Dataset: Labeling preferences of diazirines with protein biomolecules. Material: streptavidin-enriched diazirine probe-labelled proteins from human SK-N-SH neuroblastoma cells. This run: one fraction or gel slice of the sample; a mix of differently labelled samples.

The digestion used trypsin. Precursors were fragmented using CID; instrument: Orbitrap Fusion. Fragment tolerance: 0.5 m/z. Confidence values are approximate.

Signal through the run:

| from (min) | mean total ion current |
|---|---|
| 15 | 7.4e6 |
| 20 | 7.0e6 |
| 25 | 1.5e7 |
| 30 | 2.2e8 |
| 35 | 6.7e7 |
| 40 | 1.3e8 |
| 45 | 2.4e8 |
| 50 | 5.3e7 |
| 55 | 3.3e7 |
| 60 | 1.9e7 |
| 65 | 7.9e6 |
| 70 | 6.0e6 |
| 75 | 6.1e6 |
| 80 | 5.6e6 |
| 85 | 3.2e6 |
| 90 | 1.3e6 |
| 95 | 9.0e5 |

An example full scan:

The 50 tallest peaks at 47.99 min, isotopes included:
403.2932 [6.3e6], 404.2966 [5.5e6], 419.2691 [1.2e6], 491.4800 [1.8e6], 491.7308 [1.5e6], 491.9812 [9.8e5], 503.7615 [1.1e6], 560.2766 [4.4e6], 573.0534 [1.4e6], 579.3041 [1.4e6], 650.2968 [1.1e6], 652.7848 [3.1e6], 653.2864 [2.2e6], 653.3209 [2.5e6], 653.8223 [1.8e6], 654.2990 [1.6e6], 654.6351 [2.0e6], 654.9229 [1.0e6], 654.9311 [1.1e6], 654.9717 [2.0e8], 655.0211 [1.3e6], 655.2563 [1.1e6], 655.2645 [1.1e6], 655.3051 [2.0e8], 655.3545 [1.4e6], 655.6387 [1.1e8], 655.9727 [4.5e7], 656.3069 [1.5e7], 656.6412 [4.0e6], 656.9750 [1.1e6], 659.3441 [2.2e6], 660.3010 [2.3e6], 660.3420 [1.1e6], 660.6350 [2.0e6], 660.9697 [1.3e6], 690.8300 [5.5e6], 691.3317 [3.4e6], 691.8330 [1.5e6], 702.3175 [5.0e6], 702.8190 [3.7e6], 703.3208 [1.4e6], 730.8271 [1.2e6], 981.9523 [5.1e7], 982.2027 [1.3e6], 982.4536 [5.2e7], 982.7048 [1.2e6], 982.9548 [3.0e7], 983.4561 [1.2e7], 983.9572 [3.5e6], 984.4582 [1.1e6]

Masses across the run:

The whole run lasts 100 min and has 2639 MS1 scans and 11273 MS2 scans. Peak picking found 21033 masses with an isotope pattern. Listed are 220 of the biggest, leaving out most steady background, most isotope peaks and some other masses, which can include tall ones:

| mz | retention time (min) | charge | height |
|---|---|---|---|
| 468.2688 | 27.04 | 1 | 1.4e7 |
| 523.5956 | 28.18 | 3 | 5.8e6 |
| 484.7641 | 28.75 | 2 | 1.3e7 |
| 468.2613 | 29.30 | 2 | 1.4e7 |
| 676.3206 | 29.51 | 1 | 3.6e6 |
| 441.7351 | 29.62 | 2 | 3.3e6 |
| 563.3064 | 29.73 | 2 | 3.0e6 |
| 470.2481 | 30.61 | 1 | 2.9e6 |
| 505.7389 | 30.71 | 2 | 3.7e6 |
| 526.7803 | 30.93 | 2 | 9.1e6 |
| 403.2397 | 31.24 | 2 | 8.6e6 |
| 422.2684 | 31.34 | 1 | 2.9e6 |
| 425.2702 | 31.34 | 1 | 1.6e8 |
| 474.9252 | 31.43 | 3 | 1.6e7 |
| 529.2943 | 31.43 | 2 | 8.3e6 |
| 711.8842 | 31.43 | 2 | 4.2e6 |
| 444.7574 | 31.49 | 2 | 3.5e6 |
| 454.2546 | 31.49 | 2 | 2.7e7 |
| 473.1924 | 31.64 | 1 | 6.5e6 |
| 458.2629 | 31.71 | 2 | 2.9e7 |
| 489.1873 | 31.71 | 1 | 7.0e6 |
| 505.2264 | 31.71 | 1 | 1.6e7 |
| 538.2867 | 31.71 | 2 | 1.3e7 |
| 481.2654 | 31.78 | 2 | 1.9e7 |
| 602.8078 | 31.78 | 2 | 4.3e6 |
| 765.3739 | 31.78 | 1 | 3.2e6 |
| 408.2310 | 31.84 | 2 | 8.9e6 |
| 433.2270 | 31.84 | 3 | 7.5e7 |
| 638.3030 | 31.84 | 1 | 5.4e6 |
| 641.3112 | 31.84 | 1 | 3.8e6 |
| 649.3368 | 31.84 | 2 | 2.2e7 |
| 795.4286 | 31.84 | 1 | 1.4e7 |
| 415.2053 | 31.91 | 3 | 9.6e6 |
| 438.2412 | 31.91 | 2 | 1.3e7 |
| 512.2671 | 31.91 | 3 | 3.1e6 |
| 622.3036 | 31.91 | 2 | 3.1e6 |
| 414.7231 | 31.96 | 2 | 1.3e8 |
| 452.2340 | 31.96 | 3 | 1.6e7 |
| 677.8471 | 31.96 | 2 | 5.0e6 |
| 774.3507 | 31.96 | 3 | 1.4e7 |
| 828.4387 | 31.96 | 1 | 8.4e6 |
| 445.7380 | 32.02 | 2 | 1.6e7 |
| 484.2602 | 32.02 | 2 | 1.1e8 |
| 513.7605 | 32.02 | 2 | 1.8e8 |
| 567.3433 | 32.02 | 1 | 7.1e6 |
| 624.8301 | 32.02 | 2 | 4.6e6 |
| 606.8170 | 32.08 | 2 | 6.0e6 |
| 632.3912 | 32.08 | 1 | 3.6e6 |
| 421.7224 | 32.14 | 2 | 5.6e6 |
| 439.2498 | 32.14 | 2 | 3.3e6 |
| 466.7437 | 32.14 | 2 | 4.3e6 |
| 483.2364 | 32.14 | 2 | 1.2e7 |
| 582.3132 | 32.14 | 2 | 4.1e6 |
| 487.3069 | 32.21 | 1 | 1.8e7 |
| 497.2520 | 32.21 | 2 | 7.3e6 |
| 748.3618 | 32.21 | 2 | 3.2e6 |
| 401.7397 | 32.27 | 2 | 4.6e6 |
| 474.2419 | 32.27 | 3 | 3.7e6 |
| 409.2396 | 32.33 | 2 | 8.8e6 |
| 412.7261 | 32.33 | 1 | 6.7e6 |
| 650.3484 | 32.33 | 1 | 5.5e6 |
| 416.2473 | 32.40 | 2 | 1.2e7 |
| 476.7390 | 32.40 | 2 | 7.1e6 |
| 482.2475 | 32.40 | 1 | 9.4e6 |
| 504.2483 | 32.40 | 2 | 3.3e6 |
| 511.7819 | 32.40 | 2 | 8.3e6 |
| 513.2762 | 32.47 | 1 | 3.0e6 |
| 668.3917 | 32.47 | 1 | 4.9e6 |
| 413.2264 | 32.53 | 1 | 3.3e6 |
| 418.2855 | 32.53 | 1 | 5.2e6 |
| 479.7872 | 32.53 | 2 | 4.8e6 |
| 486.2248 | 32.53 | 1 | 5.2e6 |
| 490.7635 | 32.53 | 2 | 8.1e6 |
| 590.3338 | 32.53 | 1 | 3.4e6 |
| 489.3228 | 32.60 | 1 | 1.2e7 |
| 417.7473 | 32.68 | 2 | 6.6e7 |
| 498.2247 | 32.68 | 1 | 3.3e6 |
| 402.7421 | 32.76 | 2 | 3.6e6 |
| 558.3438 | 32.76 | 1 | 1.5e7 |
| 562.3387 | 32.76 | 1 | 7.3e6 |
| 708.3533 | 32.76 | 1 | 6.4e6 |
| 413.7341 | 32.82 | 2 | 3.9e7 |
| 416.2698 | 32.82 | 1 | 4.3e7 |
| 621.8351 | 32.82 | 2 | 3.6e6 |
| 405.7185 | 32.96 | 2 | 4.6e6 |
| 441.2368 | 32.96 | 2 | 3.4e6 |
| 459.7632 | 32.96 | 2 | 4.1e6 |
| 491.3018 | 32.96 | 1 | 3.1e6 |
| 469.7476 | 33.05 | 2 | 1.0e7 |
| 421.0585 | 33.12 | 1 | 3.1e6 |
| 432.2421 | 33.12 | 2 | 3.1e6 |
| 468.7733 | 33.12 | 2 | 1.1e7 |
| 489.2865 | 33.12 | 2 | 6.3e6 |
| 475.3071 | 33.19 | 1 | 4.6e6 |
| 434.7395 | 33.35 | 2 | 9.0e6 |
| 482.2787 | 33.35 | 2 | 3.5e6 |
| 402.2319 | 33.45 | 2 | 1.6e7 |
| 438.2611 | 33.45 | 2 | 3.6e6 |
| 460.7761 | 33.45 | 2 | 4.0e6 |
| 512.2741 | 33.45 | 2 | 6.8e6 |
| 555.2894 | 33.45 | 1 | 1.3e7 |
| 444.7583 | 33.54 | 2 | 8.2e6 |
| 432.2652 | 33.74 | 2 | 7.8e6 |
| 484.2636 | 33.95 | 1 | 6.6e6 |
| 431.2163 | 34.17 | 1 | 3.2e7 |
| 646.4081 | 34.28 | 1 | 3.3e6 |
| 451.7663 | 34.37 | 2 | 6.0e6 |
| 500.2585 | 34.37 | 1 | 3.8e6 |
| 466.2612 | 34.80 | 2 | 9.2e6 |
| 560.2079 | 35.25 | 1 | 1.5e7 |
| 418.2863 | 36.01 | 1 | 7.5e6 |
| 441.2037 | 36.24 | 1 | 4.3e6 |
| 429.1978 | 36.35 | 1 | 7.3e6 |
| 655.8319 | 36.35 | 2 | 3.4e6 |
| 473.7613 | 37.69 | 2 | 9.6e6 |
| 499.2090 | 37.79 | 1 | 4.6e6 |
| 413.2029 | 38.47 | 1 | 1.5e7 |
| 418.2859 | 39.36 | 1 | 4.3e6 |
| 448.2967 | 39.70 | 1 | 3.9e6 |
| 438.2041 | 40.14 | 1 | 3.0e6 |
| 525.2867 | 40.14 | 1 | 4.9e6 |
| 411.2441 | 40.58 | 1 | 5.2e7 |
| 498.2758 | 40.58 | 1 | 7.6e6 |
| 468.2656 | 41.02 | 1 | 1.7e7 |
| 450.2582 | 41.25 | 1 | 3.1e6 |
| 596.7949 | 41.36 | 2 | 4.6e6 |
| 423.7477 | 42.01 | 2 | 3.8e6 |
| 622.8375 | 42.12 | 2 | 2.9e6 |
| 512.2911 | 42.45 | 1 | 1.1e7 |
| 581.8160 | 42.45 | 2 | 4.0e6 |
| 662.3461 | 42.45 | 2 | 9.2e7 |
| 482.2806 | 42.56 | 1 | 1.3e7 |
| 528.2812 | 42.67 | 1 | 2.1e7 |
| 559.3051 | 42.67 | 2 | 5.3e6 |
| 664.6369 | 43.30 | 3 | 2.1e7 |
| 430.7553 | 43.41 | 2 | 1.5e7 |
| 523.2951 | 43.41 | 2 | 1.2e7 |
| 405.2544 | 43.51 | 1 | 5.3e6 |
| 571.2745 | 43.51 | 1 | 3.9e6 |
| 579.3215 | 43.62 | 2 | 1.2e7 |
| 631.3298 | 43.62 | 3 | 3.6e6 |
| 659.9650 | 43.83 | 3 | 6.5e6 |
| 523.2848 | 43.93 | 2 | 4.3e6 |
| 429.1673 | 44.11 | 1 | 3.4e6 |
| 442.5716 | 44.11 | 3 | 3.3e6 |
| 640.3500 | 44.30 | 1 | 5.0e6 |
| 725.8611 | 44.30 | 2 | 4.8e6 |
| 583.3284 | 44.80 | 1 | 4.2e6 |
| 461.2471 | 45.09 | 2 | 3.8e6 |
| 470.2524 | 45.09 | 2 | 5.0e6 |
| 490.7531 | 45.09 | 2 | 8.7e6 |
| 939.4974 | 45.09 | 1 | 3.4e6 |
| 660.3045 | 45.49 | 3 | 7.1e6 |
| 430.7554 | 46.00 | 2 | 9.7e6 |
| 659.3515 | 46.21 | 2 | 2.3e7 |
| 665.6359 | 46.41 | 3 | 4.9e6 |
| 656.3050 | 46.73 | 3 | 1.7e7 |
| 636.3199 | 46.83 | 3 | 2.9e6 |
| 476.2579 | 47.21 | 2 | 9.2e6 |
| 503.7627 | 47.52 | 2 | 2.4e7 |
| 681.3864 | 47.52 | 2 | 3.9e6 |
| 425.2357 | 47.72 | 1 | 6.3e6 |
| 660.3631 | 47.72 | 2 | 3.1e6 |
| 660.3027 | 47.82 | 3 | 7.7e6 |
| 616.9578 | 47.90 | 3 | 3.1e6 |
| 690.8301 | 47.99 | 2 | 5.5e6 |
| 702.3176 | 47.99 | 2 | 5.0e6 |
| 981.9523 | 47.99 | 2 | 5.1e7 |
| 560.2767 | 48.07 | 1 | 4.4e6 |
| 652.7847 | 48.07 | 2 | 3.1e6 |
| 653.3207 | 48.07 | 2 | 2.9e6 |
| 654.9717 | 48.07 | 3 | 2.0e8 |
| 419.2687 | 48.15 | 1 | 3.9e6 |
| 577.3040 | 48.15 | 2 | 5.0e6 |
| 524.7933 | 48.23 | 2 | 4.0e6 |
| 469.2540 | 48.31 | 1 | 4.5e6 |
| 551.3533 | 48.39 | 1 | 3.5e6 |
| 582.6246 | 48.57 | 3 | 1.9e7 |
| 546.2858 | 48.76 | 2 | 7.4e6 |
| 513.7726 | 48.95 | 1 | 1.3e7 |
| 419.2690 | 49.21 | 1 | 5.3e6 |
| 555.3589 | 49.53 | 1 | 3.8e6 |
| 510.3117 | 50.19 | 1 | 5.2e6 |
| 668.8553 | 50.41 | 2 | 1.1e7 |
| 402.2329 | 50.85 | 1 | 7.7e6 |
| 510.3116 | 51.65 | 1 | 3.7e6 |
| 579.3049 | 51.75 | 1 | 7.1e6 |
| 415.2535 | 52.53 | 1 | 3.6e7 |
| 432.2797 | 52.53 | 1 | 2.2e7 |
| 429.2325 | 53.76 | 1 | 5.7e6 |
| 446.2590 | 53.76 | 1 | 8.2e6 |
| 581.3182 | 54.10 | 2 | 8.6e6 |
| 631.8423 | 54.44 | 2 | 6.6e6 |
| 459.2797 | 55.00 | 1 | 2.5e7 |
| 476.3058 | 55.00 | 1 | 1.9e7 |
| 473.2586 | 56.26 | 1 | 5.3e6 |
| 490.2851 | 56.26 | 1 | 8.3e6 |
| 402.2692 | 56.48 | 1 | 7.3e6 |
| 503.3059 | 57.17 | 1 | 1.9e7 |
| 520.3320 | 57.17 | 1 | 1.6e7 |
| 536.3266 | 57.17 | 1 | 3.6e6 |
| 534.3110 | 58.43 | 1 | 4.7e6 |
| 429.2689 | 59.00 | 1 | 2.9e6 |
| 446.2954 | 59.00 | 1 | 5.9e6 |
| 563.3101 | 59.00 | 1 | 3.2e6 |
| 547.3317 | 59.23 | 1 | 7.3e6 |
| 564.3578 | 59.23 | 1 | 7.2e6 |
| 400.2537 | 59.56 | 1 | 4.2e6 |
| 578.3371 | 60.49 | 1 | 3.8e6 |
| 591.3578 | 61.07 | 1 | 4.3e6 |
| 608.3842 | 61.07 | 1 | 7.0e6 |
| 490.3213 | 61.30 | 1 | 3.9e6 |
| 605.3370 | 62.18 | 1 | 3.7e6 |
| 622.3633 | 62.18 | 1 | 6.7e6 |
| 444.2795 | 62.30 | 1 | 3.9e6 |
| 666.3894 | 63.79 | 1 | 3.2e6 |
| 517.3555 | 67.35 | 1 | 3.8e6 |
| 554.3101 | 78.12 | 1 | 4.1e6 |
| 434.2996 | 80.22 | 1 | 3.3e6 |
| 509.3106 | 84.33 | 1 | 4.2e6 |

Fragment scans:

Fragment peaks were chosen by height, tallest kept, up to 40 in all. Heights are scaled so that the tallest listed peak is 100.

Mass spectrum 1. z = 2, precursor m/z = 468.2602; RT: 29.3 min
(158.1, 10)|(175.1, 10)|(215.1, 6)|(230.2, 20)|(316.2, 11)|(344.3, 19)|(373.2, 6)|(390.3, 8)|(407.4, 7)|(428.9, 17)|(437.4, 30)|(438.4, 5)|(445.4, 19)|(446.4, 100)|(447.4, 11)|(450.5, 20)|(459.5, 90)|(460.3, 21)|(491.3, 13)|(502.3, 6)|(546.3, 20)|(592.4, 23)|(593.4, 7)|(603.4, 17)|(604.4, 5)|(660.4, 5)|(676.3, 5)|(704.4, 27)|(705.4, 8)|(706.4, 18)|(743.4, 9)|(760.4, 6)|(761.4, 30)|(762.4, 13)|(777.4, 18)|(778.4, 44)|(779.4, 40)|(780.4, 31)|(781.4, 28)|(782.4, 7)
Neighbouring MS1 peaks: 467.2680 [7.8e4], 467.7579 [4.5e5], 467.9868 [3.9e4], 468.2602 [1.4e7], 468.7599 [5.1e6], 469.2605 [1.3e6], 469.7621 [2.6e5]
Peptide: [+229.1629]-NTTGTGR
Posterior probability: 99%
Protein: Large ribosomal subunit protein eL37 (RPL37, P61927)
Fragment annotation: 158.1 = y1-17, 175.1 = y1, 215.1 = y2-17, 316.2 = a1 or y3-17, 344.3 = b1, 373.2 = y4-17, 390.3 = y4, 445.4 = b2, 459.5 = p-18^2+, 491.3 = y5, 546.3 = b3, 592.4 = y6, 593.4 = y6 13C, 603.4 = b4, 604.4 = b4 13C, 676.3 = a5, 704.4 = b5, 705.4 = b5 13C, 743.4 = b6-18, 761.4 = b6, 762.4 = b6 13C

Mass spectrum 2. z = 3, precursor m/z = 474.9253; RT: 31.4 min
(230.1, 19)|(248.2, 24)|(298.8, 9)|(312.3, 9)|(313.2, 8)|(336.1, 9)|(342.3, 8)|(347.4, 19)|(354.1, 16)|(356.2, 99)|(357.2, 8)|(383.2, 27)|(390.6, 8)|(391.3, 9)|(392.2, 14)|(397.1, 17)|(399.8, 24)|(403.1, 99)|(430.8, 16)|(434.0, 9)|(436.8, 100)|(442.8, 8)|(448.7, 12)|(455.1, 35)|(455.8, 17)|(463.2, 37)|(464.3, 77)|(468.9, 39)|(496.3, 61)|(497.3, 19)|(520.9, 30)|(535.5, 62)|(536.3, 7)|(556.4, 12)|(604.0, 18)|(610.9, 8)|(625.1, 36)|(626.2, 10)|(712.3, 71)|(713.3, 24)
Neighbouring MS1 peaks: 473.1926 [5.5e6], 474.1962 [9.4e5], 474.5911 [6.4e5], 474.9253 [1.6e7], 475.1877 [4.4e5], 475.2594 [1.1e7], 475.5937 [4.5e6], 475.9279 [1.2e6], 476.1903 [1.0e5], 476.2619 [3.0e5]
Peptide: DTHK[+229.1629]SEIAHR
Posterior probability: 99%
Protein: Albumin (ALB, P02769, Bos taurus), a common contaminant
Fragment annotation: 336.1 = b3-18, 354.1 = b3, 356.2 = b4^2+, 383.2 = y3, 399.8 = b5^2+, 403.1 = y8^3+, 436.8 = y9^3+, 464.3 = b6^2+, 468.9 = p-18^3+, 496.3 = y4, 497.3 = y4 13C, 520.9 = b7^2+, 535.5 = y7^2+, 556.4 = b8^2+, 604.0 = y8^2+, 625.1 = b9^2+, 712.3 = y6, 713.3 = y6 13C

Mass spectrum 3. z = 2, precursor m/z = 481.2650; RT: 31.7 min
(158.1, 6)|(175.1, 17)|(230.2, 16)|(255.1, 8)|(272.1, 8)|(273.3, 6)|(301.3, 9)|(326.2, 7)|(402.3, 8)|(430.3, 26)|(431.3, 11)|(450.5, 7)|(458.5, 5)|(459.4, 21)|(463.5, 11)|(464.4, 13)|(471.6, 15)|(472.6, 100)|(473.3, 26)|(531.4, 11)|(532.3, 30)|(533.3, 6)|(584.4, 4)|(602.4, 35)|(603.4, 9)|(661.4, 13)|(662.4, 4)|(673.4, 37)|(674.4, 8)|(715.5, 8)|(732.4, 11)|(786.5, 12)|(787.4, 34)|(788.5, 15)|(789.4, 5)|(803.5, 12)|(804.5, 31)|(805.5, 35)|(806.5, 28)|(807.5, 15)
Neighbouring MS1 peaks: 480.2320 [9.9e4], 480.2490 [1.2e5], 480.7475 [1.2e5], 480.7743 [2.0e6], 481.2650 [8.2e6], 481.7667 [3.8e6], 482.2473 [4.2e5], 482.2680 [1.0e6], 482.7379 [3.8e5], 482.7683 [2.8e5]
Peptide: [+229.1629]-AETAANR
Posterior probability: 99%
Protein: Alpha-actinin-4 (ACTN4, O43707) (or a close relative)
Fragment annotation: 158.1 = y1-17, 175.1 = y1, 272.1 = y2-17, 301.3 = b1, 402.3 = a2, 430.3 = b2, 431.3 = y4, 472.6 = p-18^2+, 531.4 = b3, 532.3 = y5, 533.3 = y5 13C, 584.4 = b4-18, 602.4 = b4, 603.4 = b4 13C, 661.4 = y6, 662.4 = y6 13C, 673.4 = b5, 674.4 = b5 13C, 787.4 = b6, 788.5 = b6 13C

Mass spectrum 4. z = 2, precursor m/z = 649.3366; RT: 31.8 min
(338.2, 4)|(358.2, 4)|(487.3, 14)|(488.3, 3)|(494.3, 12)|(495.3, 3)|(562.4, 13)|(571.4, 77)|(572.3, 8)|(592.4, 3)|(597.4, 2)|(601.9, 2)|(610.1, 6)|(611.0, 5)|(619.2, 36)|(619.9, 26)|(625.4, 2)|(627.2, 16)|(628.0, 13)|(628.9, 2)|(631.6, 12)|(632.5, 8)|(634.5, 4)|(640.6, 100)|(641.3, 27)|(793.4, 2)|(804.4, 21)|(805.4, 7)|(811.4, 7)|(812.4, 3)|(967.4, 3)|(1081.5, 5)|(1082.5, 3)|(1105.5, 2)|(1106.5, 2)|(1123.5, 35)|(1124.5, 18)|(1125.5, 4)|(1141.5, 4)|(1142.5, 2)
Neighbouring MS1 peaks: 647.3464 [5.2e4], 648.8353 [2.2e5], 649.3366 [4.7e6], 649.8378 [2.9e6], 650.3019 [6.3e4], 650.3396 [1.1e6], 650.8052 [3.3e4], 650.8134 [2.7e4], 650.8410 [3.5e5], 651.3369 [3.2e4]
Peptide: [+229.1629]-QESTEYRR
Posterior probability: 98%
Protein: Vimentin (VIM, P08670)
Fragment annotation: 358.2 = b1, 487.3 = b2, 488.3 = b2 13C, 494.3 = y3, 495.3 = y3 13C, 562.4 = b7^2+, 640.6 = p-18^2+, 793.4 = y6-18, 804.4 = b5, 805.4 = b5 13C, 811.4 = y6, 812.4 = y6 13C, 967.4 = b6, 1105.5 = b7-18, 1106.5 = b7-17, 1123.5 = b7, 1124.5 = b7 13C

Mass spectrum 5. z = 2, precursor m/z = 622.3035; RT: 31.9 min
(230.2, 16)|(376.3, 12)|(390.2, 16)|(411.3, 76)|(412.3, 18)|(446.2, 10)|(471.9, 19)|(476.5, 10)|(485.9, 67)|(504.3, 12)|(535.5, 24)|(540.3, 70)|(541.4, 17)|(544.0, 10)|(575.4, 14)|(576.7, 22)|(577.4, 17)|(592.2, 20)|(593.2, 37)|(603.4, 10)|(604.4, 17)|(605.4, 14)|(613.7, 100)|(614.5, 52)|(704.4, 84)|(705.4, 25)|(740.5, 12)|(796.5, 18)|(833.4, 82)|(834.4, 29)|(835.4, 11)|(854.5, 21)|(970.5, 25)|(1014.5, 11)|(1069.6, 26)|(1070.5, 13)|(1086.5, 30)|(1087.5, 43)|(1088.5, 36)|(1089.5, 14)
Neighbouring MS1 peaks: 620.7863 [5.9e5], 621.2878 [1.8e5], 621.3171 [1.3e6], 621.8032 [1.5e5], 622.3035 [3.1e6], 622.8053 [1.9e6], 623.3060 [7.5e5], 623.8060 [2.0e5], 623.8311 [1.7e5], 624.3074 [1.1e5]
Peptide: [+229.1629]-C[+57.0215]NAEEHVR
Posterior probability: 99%
Protein: Lysosome-associated membrane glycoprotein 1 (LAMP1, P11279)
Fragment annotation: 390.2 = b1, 411.3 = y3, 412.3 = y3 13C, 485.9 = b6^2+, 504.3 = b2, 535.5 = b7^2+, 540.3 = y4, 541.4 = y4 13C, 575.4 = b3, 613.7 = p-18^2+, 704.4 = b4, 705.4 = b4 13C, 740.5 = y6, 833.4 = b5, 834.4 = b5 13C, 854.5 = y7, 970.5 = b6, 1069.6 = b7, 1070.5 = b7 13C

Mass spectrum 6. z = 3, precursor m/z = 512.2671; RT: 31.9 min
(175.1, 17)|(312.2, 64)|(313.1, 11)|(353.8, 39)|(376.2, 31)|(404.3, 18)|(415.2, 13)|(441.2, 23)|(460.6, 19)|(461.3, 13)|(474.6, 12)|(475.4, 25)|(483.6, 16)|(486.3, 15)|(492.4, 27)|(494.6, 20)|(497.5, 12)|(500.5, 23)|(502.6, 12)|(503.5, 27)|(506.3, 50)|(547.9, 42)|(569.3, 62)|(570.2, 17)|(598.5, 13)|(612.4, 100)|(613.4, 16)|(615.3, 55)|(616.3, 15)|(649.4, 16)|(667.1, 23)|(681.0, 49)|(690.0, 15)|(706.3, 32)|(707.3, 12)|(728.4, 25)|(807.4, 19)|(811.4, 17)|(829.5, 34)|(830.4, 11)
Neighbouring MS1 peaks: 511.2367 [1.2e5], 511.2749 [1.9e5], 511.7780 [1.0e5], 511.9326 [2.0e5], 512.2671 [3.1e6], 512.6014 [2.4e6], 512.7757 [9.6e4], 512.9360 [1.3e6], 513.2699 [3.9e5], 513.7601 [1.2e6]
Peptide: [+229.1629]-QQELTHQEHR
Posterior probability: 99%
Protein: Vinculin (VCL, P18206)
Fragment annotation: 175.1 = y1, 312.2 = y2, 353.8 = y5^2+, 404.3 = y6^2+, 415.2 = b5^2+, 441.2 = y3, 483.6 = b6^2+, 486.3 = b2, 506.3 = p-18^3+, 547.9 = b7^2+, 569.3 = y4, 570.2 = y4 13C, 612.4 = b8^2+, 615.3 = b3, 616.3 = b3 13C, 681.0 = b9^2+, 706.3 = y5, 707.3 = y5 13C, 728.4 = b4, 807.4 = y6, 811.4 = b5-18, 829.5 = b5, 830.4 = b5 13C

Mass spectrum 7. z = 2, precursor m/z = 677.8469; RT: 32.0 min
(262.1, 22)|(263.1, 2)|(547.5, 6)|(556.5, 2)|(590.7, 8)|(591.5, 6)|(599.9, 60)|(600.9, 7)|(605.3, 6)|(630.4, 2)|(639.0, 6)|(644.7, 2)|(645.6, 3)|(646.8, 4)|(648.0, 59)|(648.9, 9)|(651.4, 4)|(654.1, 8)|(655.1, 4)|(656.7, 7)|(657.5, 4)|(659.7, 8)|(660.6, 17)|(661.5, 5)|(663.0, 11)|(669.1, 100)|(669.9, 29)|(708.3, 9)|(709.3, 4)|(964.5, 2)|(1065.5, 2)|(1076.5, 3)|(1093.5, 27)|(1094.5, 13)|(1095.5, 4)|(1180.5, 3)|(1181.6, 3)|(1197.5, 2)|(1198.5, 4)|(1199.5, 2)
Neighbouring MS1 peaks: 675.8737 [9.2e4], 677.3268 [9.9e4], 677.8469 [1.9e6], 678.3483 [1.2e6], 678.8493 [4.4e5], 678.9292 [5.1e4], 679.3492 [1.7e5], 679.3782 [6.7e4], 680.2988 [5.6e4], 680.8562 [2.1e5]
Peptide: [+229.1629]-SSSRGPYESR
Posterior probability: 99%
Protein: Hornerin (HRNR, Q86YZ3), a common contaminant
Fragment annotation: 262.1 = y2, 630.4 = b4-17, 651.4 = y5, 669.1 = p-18^2+, 708.3 = y6, 709.3 = y6 13C, 964.5 = b7, 1065.5 = a8, 1076.5 = b8-17, 1093.5 = b8, 1094.5 = b8 13C, 1180.5 = b9, 1181.6 = b9 13C

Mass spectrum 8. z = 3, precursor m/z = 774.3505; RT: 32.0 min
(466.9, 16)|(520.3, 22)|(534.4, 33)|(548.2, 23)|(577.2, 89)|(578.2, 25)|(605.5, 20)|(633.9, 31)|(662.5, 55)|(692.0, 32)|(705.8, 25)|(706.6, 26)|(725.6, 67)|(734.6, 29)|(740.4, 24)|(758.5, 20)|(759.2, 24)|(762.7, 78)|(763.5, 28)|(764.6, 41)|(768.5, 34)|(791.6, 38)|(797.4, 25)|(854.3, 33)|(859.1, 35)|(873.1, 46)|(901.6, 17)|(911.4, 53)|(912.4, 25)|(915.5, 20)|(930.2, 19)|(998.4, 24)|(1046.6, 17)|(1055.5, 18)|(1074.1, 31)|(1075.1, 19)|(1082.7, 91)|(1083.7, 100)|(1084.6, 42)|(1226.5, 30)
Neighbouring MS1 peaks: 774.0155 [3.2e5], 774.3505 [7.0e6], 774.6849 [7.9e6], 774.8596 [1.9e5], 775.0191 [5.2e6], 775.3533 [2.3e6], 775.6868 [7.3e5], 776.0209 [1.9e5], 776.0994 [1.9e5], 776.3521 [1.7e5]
Peptide: [+229.1629]-GSRGGSGGSYGGGGSGGGYGGGSGSR
Posterior probability: 99%
Protein: Keratin, type I cytoskeletal 9 (KRT9, P35527) (or a close relative), a common contaminant
Fragment annotation: 466.9 = b9^2+, 520.3 = y6, 577.2 = y7, 578.2 = y7 13C, 605.5 = b12^2+ or y16-17^2+, 633.9 = b13^2+, 662.5 = b14^2+, 705.8 = b15^2+, 734.6 = b16^2+, 740.4 = y8, 758.5 = y19-18^2+, 762.7 = b17^2+, 768.5 = p-18^3+, 791.6 = b18^2+, 797.4 = y9, 854.3 = y10, 873.1 = b19^2+, 901.6 = b20^2+, 911.4 = y11, 912.4 = y11 13C, 915.5 = b9-17, 930.2 = b21^2+, 998.4 = y12, 1055.5 = y13, 1074.1 = b25^2+, 1226.5 = y16

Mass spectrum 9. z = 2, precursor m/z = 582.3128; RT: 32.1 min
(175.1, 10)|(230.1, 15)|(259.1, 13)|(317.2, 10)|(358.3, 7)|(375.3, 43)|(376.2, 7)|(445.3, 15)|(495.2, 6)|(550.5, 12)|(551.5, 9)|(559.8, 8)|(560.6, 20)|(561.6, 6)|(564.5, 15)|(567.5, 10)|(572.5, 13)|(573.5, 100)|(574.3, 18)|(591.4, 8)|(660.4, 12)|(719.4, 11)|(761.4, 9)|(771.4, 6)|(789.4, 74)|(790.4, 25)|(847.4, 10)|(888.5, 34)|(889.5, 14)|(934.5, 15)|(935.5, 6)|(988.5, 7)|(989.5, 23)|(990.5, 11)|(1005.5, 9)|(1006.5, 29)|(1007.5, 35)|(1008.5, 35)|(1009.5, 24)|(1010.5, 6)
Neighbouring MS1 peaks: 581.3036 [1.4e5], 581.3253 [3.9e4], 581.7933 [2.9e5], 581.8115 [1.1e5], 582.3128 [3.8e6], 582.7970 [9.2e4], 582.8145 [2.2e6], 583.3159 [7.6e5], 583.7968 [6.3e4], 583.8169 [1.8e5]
Peptide: [+229.1629]-SQQSEVTR
Posterior probability: 99%
Protein: SH3 domain-binding glutamic acid-rich-like protein 3 (SH3BGRL3, Q9H299)
Fragment annotation: 175.1 = y1, 259.1 = y2-17, 317.2 = b1, 358.3 = y3-17, 375.3 = y3, 376.2 = y3 13C, 445.3 = b2, 573.5 = p-18^2+, 591.4 = y5, 660.4 = b4, 719.4 = y6, 761.4 = a5, 771.4 = b5-18, 789.4 = b5, 790.4 = b5 13C, 847.4 = y7, 888.5 = b6, 889.5 = b6 13C, 989.5 = b7, 990.5 = b7 13C

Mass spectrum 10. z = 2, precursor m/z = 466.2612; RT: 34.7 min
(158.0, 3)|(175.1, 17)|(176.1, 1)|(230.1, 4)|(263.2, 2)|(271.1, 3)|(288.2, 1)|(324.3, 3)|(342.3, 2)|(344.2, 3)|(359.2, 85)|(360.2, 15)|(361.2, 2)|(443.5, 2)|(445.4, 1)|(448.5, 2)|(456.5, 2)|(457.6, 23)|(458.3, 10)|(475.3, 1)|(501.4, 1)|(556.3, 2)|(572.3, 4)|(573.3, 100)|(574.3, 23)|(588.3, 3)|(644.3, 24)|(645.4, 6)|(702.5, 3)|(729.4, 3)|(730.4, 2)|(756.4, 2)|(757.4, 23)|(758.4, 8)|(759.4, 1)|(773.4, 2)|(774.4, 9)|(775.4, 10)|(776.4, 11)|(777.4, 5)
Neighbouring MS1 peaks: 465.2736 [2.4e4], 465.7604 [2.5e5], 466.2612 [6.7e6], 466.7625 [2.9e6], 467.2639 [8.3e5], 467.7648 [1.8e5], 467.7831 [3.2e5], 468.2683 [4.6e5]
Peptide: [+229.1629]-GGLDNAR
Posterior probability: 98%
Protein: Glutamine synthetase (GLUL, P15104)
Fragment annotation: 158.0 = y1-17, 175.1 = y1, 342.3 = y3-18, 344.2 = b2, 360.2 = y3, 361.2 = y3 13C, 457.6 = p-18^2+, 572.3 = b4, 588.3 = y5, 729.4 = a6, 757.4 = b6, 758.4 = b6 13C

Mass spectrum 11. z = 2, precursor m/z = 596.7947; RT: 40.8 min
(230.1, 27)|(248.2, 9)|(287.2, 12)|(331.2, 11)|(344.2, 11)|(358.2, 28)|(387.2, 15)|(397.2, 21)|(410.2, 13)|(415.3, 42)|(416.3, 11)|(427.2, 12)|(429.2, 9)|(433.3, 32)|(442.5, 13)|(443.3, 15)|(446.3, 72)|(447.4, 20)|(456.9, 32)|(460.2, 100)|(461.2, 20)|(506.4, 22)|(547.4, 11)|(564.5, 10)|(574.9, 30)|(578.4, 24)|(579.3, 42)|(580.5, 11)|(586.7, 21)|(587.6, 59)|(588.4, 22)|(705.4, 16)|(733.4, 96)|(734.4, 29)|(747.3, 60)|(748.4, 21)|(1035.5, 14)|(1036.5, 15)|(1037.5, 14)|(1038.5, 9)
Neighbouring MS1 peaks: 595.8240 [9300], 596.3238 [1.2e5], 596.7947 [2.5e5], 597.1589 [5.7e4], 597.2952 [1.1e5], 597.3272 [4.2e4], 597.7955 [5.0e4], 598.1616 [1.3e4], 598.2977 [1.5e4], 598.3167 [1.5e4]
Peptide: [+229.1629]-TDTGEPMGR
Posterior probability: 95%
Protein: Heat shock protein HSP 90-alpha (HSP90AA1, P07900)
Fragment annotation: 331.2 = b1, 443.3 = y4-17, 446.3 = b2, 447.4 = b2 13C, 460.2 = y4, 461.2 = y4 13C, 547.4 = b3, 587.6 = p-18^2+, 705.4 = a5, 733.4 = b5, 734.4 = b5 13C, 747.3 = y7, 748.4 = y7 13C

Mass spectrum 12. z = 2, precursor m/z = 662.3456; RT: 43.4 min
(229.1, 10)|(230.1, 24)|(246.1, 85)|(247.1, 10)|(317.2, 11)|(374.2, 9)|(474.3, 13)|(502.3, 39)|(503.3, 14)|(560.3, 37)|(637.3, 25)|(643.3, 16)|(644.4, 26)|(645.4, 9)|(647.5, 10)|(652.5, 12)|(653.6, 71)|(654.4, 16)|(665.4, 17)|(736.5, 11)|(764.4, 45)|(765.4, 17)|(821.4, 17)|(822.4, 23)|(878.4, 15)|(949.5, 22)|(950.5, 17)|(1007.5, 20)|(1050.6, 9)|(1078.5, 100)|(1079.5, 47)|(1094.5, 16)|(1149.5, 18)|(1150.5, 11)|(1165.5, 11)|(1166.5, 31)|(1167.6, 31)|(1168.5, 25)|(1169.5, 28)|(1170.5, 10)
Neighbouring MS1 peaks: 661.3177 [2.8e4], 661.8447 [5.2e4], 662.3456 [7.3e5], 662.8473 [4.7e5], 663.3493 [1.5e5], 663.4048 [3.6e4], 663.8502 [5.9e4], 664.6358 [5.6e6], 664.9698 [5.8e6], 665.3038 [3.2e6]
Peptide: [+229.1629]-SGQYVGGAEAR
Posterior probability: 99%
Protein: Streptavidin (P22629, Streptomyces avidinii), a common contaminant
Fragment annotation: 229.1 = y2-17, 246.1 = y2, 317.2 = b1, 374.2 = b2, 474.3 = a3, 502.3 = b3, 503.3 = y5, 560.3 = y6, 637.3 = a4, 647.5 = b4-18, 653.6 = p-18^2+, 665.4 = b4, 764.4 = b5, 765.4 = b5 13C, 821.4 = b6, 822.4 = y8, 878.4 = b7, 949.5 = b8, 950.5 = y9, 1007.5 = y10, 1050.6 = a9, 1078.5 = b9, 1079.5 = b9 13C, 1149.5 = b10, 1150.5 = b10 13C

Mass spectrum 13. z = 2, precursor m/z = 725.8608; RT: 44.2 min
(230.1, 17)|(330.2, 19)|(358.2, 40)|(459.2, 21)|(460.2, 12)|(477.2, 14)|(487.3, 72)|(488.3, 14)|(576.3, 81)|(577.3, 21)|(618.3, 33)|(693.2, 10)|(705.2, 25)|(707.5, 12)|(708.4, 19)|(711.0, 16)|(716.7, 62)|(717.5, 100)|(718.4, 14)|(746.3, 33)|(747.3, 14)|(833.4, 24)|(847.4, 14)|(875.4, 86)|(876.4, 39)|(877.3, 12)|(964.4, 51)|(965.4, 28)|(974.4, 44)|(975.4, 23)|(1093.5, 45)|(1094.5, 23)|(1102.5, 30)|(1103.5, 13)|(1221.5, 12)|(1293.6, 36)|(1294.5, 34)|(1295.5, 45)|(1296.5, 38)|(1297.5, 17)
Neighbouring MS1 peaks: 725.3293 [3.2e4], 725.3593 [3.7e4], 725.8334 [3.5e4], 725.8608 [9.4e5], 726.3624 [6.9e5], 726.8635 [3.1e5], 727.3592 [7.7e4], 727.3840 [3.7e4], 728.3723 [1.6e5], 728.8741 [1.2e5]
Peptide: [+229.1629]-QEMQEVQSSR
Posterior probability: 99%
Protein: Heterogeneous nuclear ribonucleoproteins A2/B1 (HNRNPA2B1, P22626)
Fragment annotation: 330.2 = a1, 358.2 = b1, 459.2 = a2 or y4-18, 477.2 = y4, 487.3 = b2, 488.3 = b2 13C, 576.3 = y5, 577.3 = y5 13C, 618.3 = b3, 705.2 = y6, 716.7 = p-18^2+, 746.3 = b4, 747.3 = b4 13C, 833.4 = y7, 847.4 = a5, 875.4 = b5, 876.4 = b5 13C, 964.4 = y8, 965.4 = y8 13C, 974.4 = b6, 975.4 = b6 13C, 1093.5 = y9, 1094.5 = y9 13C, 1102.5 = b7, 1103.5 = b7 13C

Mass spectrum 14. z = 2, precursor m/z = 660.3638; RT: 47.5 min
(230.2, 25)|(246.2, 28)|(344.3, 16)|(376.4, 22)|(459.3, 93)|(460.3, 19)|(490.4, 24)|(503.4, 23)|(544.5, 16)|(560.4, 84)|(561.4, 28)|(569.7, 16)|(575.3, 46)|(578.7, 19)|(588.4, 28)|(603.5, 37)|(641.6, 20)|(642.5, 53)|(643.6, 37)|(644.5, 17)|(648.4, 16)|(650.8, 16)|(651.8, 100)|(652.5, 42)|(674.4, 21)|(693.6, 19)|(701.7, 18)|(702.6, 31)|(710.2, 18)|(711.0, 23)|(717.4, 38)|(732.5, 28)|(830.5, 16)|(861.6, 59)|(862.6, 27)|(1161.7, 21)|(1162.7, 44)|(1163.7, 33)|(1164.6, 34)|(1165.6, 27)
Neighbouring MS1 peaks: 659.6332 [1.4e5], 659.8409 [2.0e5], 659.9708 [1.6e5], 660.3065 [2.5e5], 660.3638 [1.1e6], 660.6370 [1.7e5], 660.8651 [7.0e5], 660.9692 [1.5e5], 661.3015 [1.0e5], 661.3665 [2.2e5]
Peptide: [+229.1629]-NDEELNK[+229.1629]
Posterior probability: 99%
Protein: Histone H2A type 1-B/E (H2AC4, P04908) (or a close relative)
Fragment annotation: 344.3 = b1, 376.4 = y1, 459.3 = b2, 460.3 = b2 13C, 490.4 = y2, 560.4 = a3, 588.4 = b3, 603.5 = y3, 651.8 = p-18^2+, 717.4 = b4, 732.5 = y4, 830.5 = b5, 861.6 = y5, 862.6 = y5 13C

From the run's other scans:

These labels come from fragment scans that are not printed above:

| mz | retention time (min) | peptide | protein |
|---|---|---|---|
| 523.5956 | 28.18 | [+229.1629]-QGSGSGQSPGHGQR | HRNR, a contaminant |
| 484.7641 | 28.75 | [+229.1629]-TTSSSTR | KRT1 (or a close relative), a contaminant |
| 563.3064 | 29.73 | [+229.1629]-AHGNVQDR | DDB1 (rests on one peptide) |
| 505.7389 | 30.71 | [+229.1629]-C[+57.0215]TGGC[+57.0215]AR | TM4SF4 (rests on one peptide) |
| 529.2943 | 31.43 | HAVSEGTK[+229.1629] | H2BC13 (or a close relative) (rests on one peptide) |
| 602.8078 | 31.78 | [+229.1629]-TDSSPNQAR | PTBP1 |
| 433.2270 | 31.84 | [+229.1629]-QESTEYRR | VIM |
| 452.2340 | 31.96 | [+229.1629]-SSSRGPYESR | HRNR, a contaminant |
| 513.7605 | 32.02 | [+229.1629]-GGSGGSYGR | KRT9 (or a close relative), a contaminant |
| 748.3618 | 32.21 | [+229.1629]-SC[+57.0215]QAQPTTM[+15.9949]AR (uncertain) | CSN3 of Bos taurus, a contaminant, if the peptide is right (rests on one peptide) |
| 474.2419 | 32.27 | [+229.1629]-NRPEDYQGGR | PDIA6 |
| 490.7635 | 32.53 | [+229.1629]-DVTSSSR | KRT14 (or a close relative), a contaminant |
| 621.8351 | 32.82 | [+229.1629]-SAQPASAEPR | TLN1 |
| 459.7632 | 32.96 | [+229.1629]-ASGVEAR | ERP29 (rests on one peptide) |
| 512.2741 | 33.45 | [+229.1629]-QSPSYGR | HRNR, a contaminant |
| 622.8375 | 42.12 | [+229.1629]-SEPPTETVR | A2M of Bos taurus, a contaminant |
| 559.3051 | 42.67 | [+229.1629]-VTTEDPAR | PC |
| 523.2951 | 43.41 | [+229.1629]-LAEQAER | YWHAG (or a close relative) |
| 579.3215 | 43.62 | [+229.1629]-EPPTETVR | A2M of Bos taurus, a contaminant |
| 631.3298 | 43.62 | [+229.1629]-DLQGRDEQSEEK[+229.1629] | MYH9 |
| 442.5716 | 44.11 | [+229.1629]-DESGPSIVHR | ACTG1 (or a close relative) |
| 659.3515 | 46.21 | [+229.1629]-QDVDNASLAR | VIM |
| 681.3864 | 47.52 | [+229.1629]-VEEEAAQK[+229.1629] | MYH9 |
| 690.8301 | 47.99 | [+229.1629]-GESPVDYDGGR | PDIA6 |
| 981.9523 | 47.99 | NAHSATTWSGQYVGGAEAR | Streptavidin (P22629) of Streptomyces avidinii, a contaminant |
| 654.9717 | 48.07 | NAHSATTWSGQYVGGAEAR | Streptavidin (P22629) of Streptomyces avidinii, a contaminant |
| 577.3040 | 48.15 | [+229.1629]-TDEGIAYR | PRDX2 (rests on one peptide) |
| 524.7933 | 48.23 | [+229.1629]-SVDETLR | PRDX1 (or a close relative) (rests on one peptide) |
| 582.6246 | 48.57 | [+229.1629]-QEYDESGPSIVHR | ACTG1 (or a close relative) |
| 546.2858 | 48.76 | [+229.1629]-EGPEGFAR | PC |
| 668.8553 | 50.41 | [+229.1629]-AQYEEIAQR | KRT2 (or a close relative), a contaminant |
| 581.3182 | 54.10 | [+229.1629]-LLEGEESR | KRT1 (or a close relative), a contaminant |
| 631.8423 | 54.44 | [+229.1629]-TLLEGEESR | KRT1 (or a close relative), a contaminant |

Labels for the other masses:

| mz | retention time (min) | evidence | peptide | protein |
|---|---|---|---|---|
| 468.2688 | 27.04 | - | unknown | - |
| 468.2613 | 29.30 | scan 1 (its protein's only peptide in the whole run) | [+229.1629]-NTTGTGR | RPL37 (rests on one peptide) |
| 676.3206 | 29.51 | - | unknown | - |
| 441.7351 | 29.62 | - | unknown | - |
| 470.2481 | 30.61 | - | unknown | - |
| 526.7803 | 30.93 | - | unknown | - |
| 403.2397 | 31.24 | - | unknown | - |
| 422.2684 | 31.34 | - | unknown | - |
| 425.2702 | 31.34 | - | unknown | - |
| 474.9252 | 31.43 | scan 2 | DTHK[+229.1629]SEIAHR | ALB of Bos taurus, a contaminant |
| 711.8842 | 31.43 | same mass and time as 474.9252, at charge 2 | DTHK[+229.1629]SEIAHR | ALB of Bos taurus, a contaminant |
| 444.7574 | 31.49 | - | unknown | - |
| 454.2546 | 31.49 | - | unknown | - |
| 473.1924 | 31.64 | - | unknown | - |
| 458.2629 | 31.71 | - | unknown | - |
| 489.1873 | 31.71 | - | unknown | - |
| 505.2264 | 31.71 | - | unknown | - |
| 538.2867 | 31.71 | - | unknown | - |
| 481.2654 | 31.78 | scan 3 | [+229.1629]-AETAANR | ACTN4 (or a close relative) |
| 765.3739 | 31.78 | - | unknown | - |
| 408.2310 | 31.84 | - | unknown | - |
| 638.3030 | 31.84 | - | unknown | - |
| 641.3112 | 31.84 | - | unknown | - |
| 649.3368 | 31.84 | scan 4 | [+229.1629]-QESTEYRR | VIM |
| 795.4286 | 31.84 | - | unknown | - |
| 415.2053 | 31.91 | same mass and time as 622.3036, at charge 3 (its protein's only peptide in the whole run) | [+229.1629]-C[+57.0215]NAEEHVR | LAMP1 (rests on one peptide) |
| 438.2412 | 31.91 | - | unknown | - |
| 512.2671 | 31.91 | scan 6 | [+229.1629]-QQELTHQEHR | VCL |
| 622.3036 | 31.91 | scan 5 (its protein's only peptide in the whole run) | [+229.1629]-C[+57.0215]NAEEHVR | LAMP1 (rests on one peptide) |
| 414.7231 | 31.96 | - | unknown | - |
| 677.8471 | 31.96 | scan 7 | [+229.1629]-SSSRGPYESR | HRNR, a contaminant |
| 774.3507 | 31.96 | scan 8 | [+229.1629]-GSRGGSGGSYGGGGSGGGYGGGSGSR | KRT9 (or a close relative), a contaminant |
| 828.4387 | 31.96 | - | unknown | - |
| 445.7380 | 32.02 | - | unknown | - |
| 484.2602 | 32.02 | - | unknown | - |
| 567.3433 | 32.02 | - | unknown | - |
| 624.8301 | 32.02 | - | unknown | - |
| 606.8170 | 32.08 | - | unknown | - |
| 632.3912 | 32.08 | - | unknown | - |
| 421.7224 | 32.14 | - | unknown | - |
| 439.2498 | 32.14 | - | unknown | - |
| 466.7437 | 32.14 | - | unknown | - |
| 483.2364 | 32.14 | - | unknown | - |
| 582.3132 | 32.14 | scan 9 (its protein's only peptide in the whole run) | [+229.1629]-SQQSEVTR | SH3BGRL3 (rests on one peptide) |
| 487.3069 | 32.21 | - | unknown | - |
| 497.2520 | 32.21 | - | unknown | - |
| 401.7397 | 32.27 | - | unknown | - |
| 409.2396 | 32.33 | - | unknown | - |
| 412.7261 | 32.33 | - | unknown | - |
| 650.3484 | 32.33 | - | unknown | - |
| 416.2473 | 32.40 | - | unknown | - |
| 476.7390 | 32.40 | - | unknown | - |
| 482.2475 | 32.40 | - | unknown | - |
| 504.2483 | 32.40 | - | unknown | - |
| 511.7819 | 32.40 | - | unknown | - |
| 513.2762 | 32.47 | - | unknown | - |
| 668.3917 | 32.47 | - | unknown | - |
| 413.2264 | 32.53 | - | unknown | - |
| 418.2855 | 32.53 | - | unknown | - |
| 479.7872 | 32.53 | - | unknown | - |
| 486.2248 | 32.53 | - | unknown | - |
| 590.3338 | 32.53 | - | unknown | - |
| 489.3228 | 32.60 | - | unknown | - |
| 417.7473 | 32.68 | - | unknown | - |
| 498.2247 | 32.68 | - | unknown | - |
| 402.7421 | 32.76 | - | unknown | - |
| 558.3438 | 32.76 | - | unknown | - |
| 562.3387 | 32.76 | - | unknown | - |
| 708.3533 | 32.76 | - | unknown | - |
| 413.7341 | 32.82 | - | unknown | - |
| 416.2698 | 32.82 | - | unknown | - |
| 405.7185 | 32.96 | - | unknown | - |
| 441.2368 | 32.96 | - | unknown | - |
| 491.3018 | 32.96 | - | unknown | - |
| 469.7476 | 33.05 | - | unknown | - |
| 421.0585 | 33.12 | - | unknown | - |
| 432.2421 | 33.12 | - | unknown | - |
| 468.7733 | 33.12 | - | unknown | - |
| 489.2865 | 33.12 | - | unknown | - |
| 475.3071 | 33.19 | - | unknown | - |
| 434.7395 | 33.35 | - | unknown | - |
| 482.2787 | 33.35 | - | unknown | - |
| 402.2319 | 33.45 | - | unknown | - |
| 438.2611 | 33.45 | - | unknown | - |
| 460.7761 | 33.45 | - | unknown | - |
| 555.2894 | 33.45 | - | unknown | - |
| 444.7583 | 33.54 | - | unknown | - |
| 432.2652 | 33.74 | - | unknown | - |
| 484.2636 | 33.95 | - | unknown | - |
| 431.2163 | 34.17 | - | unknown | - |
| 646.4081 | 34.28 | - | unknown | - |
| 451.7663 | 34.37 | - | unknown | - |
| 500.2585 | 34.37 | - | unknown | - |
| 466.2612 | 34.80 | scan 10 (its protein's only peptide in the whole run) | [+229.1629]-GGLDNAR | GLUL (rests on one peptide) |
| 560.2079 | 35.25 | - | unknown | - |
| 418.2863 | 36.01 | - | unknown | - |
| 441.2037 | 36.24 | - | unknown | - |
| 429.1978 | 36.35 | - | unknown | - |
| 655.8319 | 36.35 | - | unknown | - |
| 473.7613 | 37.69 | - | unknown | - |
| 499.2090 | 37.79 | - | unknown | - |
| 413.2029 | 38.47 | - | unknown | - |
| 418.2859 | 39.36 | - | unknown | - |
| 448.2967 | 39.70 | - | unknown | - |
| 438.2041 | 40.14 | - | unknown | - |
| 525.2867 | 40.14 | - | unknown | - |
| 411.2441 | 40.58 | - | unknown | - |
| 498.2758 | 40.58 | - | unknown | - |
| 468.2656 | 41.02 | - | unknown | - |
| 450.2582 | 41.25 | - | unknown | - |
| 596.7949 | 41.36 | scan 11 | [+229.1629]-TDTGEPMGR | HSP90AA1 |
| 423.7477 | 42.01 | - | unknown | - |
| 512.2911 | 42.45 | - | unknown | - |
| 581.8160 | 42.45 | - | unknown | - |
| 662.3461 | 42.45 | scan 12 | [+229.1629]-SGQYVGGAEAR | Streptavidin (P22629) of Streptomyces avidinii, a contaminant |
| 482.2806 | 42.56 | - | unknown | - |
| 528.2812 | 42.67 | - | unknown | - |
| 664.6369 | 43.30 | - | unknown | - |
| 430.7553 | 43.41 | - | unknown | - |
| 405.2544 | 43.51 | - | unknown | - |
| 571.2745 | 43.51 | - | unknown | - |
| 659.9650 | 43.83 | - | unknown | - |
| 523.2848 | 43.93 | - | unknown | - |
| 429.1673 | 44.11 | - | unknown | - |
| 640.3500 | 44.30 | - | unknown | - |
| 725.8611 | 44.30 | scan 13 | [+229.1629]-QEMQEVQSSR | HNRNPA2B1 |
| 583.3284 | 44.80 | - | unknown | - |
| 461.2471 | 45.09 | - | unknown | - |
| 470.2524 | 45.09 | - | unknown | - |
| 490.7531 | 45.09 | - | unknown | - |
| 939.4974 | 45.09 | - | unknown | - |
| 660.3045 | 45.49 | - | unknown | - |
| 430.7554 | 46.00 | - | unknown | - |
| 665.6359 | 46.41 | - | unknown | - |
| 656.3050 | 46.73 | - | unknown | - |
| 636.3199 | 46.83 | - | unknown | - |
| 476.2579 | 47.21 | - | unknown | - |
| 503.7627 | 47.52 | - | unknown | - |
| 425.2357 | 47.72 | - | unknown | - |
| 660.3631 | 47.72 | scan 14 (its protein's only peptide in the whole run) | [+229.1629]-NDEELNK[+229.1629] | H2AC4 (or a close relative) (rests on one peptide) |
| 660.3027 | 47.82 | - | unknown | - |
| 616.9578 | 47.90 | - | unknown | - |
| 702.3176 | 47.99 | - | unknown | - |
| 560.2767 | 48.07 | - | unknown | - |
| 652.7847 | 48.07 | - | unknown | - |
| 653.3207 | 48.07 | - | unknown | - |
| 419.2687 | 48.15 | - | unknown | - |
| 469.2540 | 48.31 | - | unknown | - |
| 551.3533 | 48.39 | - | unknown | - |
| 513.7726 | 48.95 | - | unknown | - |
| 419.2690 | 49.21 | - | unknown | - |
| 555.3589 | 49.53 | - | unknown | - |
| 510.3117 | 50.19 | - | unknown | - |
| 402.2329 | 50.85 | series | likely an ethoxylated polymer, in a series 44.026 Da apart in neutral mass | - |
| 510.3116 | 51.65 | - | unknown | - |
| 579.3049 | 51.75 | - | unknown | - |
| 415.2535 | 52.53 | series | likely an ethoxylated polymer, in a series 44.026 Da apart in neutral mass | - |
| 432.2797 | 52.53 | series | likely an ethoxylated polymer, in a series 44.026 Da apart in neutral mass | - |
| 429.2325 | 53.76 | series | likely an ethoxylated polymer, in a series 44.026 Da apart in neutral mass | - |
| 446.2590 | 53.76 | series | likely an ethoxylated polymer, in a series 44.026 Da apart in neutral mass | - |
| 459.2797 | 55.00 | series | likely an ethoxylated polymer, in a series 44.026 Da apart in neutral mass | - |
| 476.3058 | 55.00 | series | likely an ethoxylated polymer, in a series 44.026 Da apart in neutral mass | - |
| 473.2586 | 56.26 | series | likely an ethoxylated polymer, in a series 44.026 Da apart in neutral mass | - |
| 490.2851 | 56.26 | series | likely an ethoxylated polymer, in a series 44.026 Da apart in neutral mass | - |
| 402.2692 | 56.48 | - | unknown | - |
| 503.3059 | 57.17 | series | likely an ethoxylated polymer, in a series 44.026 Da apart in neutral mass | - |
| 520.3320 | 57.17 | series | likely an ethoxylated polymer, in a series 44.026 Da apart in neutral mass | - |
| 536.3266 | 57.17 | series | likely an ethoxylated polymer, in a series 44.026 Da apart in neutral mass | - |
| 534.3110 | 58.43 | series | likely an ethoxylated polymer, in a series 44.026 Da apart in neutral mass | - |
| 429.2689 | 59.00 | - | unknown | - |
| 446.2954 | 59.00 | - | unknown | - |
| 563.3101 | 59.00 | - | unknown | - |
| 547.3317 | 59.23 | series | likely an ethoxylated polymer, in a series 44.026 Da apart in neutral mass | - |
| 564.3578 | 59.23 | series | likely an ethoxylated polymer, in a series 44.026 Da apart in neutral mass | - |
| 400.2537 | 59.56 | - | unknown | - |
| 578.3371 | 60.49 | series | likely an ethoxylated polymer, in a series 44.026 Da apart in neutral mass | - |
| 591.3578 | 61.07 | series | likely an ethoxylated polymer, in a series 44.026 Da apart in neutral mass | - |
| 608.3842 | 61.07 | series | likely an ethoxylated polymer, in a series 44.026 Da apart in neutral mass | - |
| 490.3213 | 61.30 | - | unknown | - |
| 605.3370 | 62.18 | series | likely an ethoxylated polymer, in a series 44.026 Da apart in neutral mass | - |
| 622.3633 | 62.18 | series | likely an ethoxylated polymer, in a series 44.026 Da apart in neutral mass | - |
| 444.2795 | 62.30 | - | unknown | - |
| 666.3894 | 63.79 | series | likely an ethoxylated polymer, in a series 44.026 Da apart in neutral mass | - |
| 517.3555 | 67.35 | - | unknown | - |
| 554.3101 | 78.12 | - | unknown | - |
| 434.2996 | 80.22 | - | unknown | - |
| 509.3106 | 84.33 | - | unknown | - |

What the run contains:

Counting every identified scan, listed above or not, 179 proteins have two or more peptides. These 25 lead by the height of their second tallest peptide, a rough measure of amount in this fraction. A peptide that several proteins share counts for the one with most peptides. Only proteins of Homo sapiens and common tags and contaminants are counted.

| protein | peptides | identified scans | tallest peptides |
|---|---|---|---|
| Streptavidin (P22629, Streptomyces avidinii), a common contaminant | 6 | 69 | 2.0e8 9.2e7 8.9e5 |
| Vimentin (VIM, P08670) | 18 | 51 | 7.5e7 2.3e7 2.5e6 |
| Actin, cytoplasmic 2 (ACTG1, P63261) | 10 | 34 | 4.6e7 1.9e7 3.3e6 |
| Keratin, type I cytoskeletal 9 (KRT9, P35527), a common contaminant | 15 | 90 | 1.8e8 1.4e7 3.4e6 |
| Keratin, type II cytoskeletal 1 (KRT1, P04264), a common contaminant | 16 | 39 | 3.2e7 1.3e7 8.6e6 |
| Hornerin (HRNR, Q86YZ3), a common contaminant | 28 | 76 | 1.6e7 6.8e6 5.8e6 |
| Pyruvate carboxylase, mitochondrial (PC, P11498) | 10 | 32 | 7.4e6 5.3e6 1.8e6 |
| Alpha-actinin-4 (ACTN4, O43707) | 9 | 20 | 1.9e7 4.2e6 3.2e6 |
| Protein disulfide-isomerase A6 (PDIA6, Q15084) | 2 | 4 | 5.5e6 3.7e6 |
| Myosin-9 (MYH9, P35579) | 22 | 64 | 3.9e6 3.6e6 8.9e5 |
| Alpha-2-macroglobulin (A2M, Q7SIH1, Bos taurus), a common contaminant | 13 | 25 | 1.2e7 2.9e6 2.0e6 |
| Tubulin beta chain (TUBB, P07437) | 7 | 14 | 1.4e7 2.5e6 2.5e5 |
| Pyruvate kinase PKM (PKM, P14618) | 7 | 10 | 2.0e6 2.0e6 1.5e6 |
| C-type mannose receptor 2 (MRC2, Q9UBG0) | 4 | 8 | 2.3e6 1.7e6 1.4e6 |
| Heterogeneous nuclear ribonucleoproteins A2/B1 (HNRNPA2B1, P22626) | 3 | 6 | 4.8e6 1.7e6 5.9e5 |
| Elongation factor 2 (EEF2, P13639) | 8 | 16 | 5.5e6 1.6e6 5.0e5 |
| Puromycin-sensitive aminopeptidase (NPEPPS, P55786) | 5 | 13 | 2.2e6 1.5e6 1.1e6 |
| Heat shock cognate 71 kDa protein (HSPA8, P11142) | 3 | 13 | 9.1e6 1.4e6 2.0e5 |
| Secernin-1 (SCRN1, Q12765) | 2 | 4 | 2.0e6 1.3e6 |
| Talin-1 (TLN1, Q9Y490) | 3 | 6 | 3.6e6 1.2e6 2.3e5 |
| Prohibitin 1 (PHB1, P35232) | 2 | 6 | 1.8e6 1.2e6 |
| Keratin, type I cytoskeletal 10 (KRT10, P13645), a common contaminant | 15 | 36 | 2.7e6 1.1e6 6.7e5 |
| Annexin A2 (ANXA2, P07355) | 10 | 26 | 1.8e6 1.1e6 8.7e5 |
| Endoplasmin (HSP90B1, P14625) | 5 | 10 | 1.8e6 1.1e6 1.4e4 |
| Protein disulfide-isomerase A4 (PDIA4, P13667) | 3 | 9 | 1.4e6 1.1e6 2.2e4 |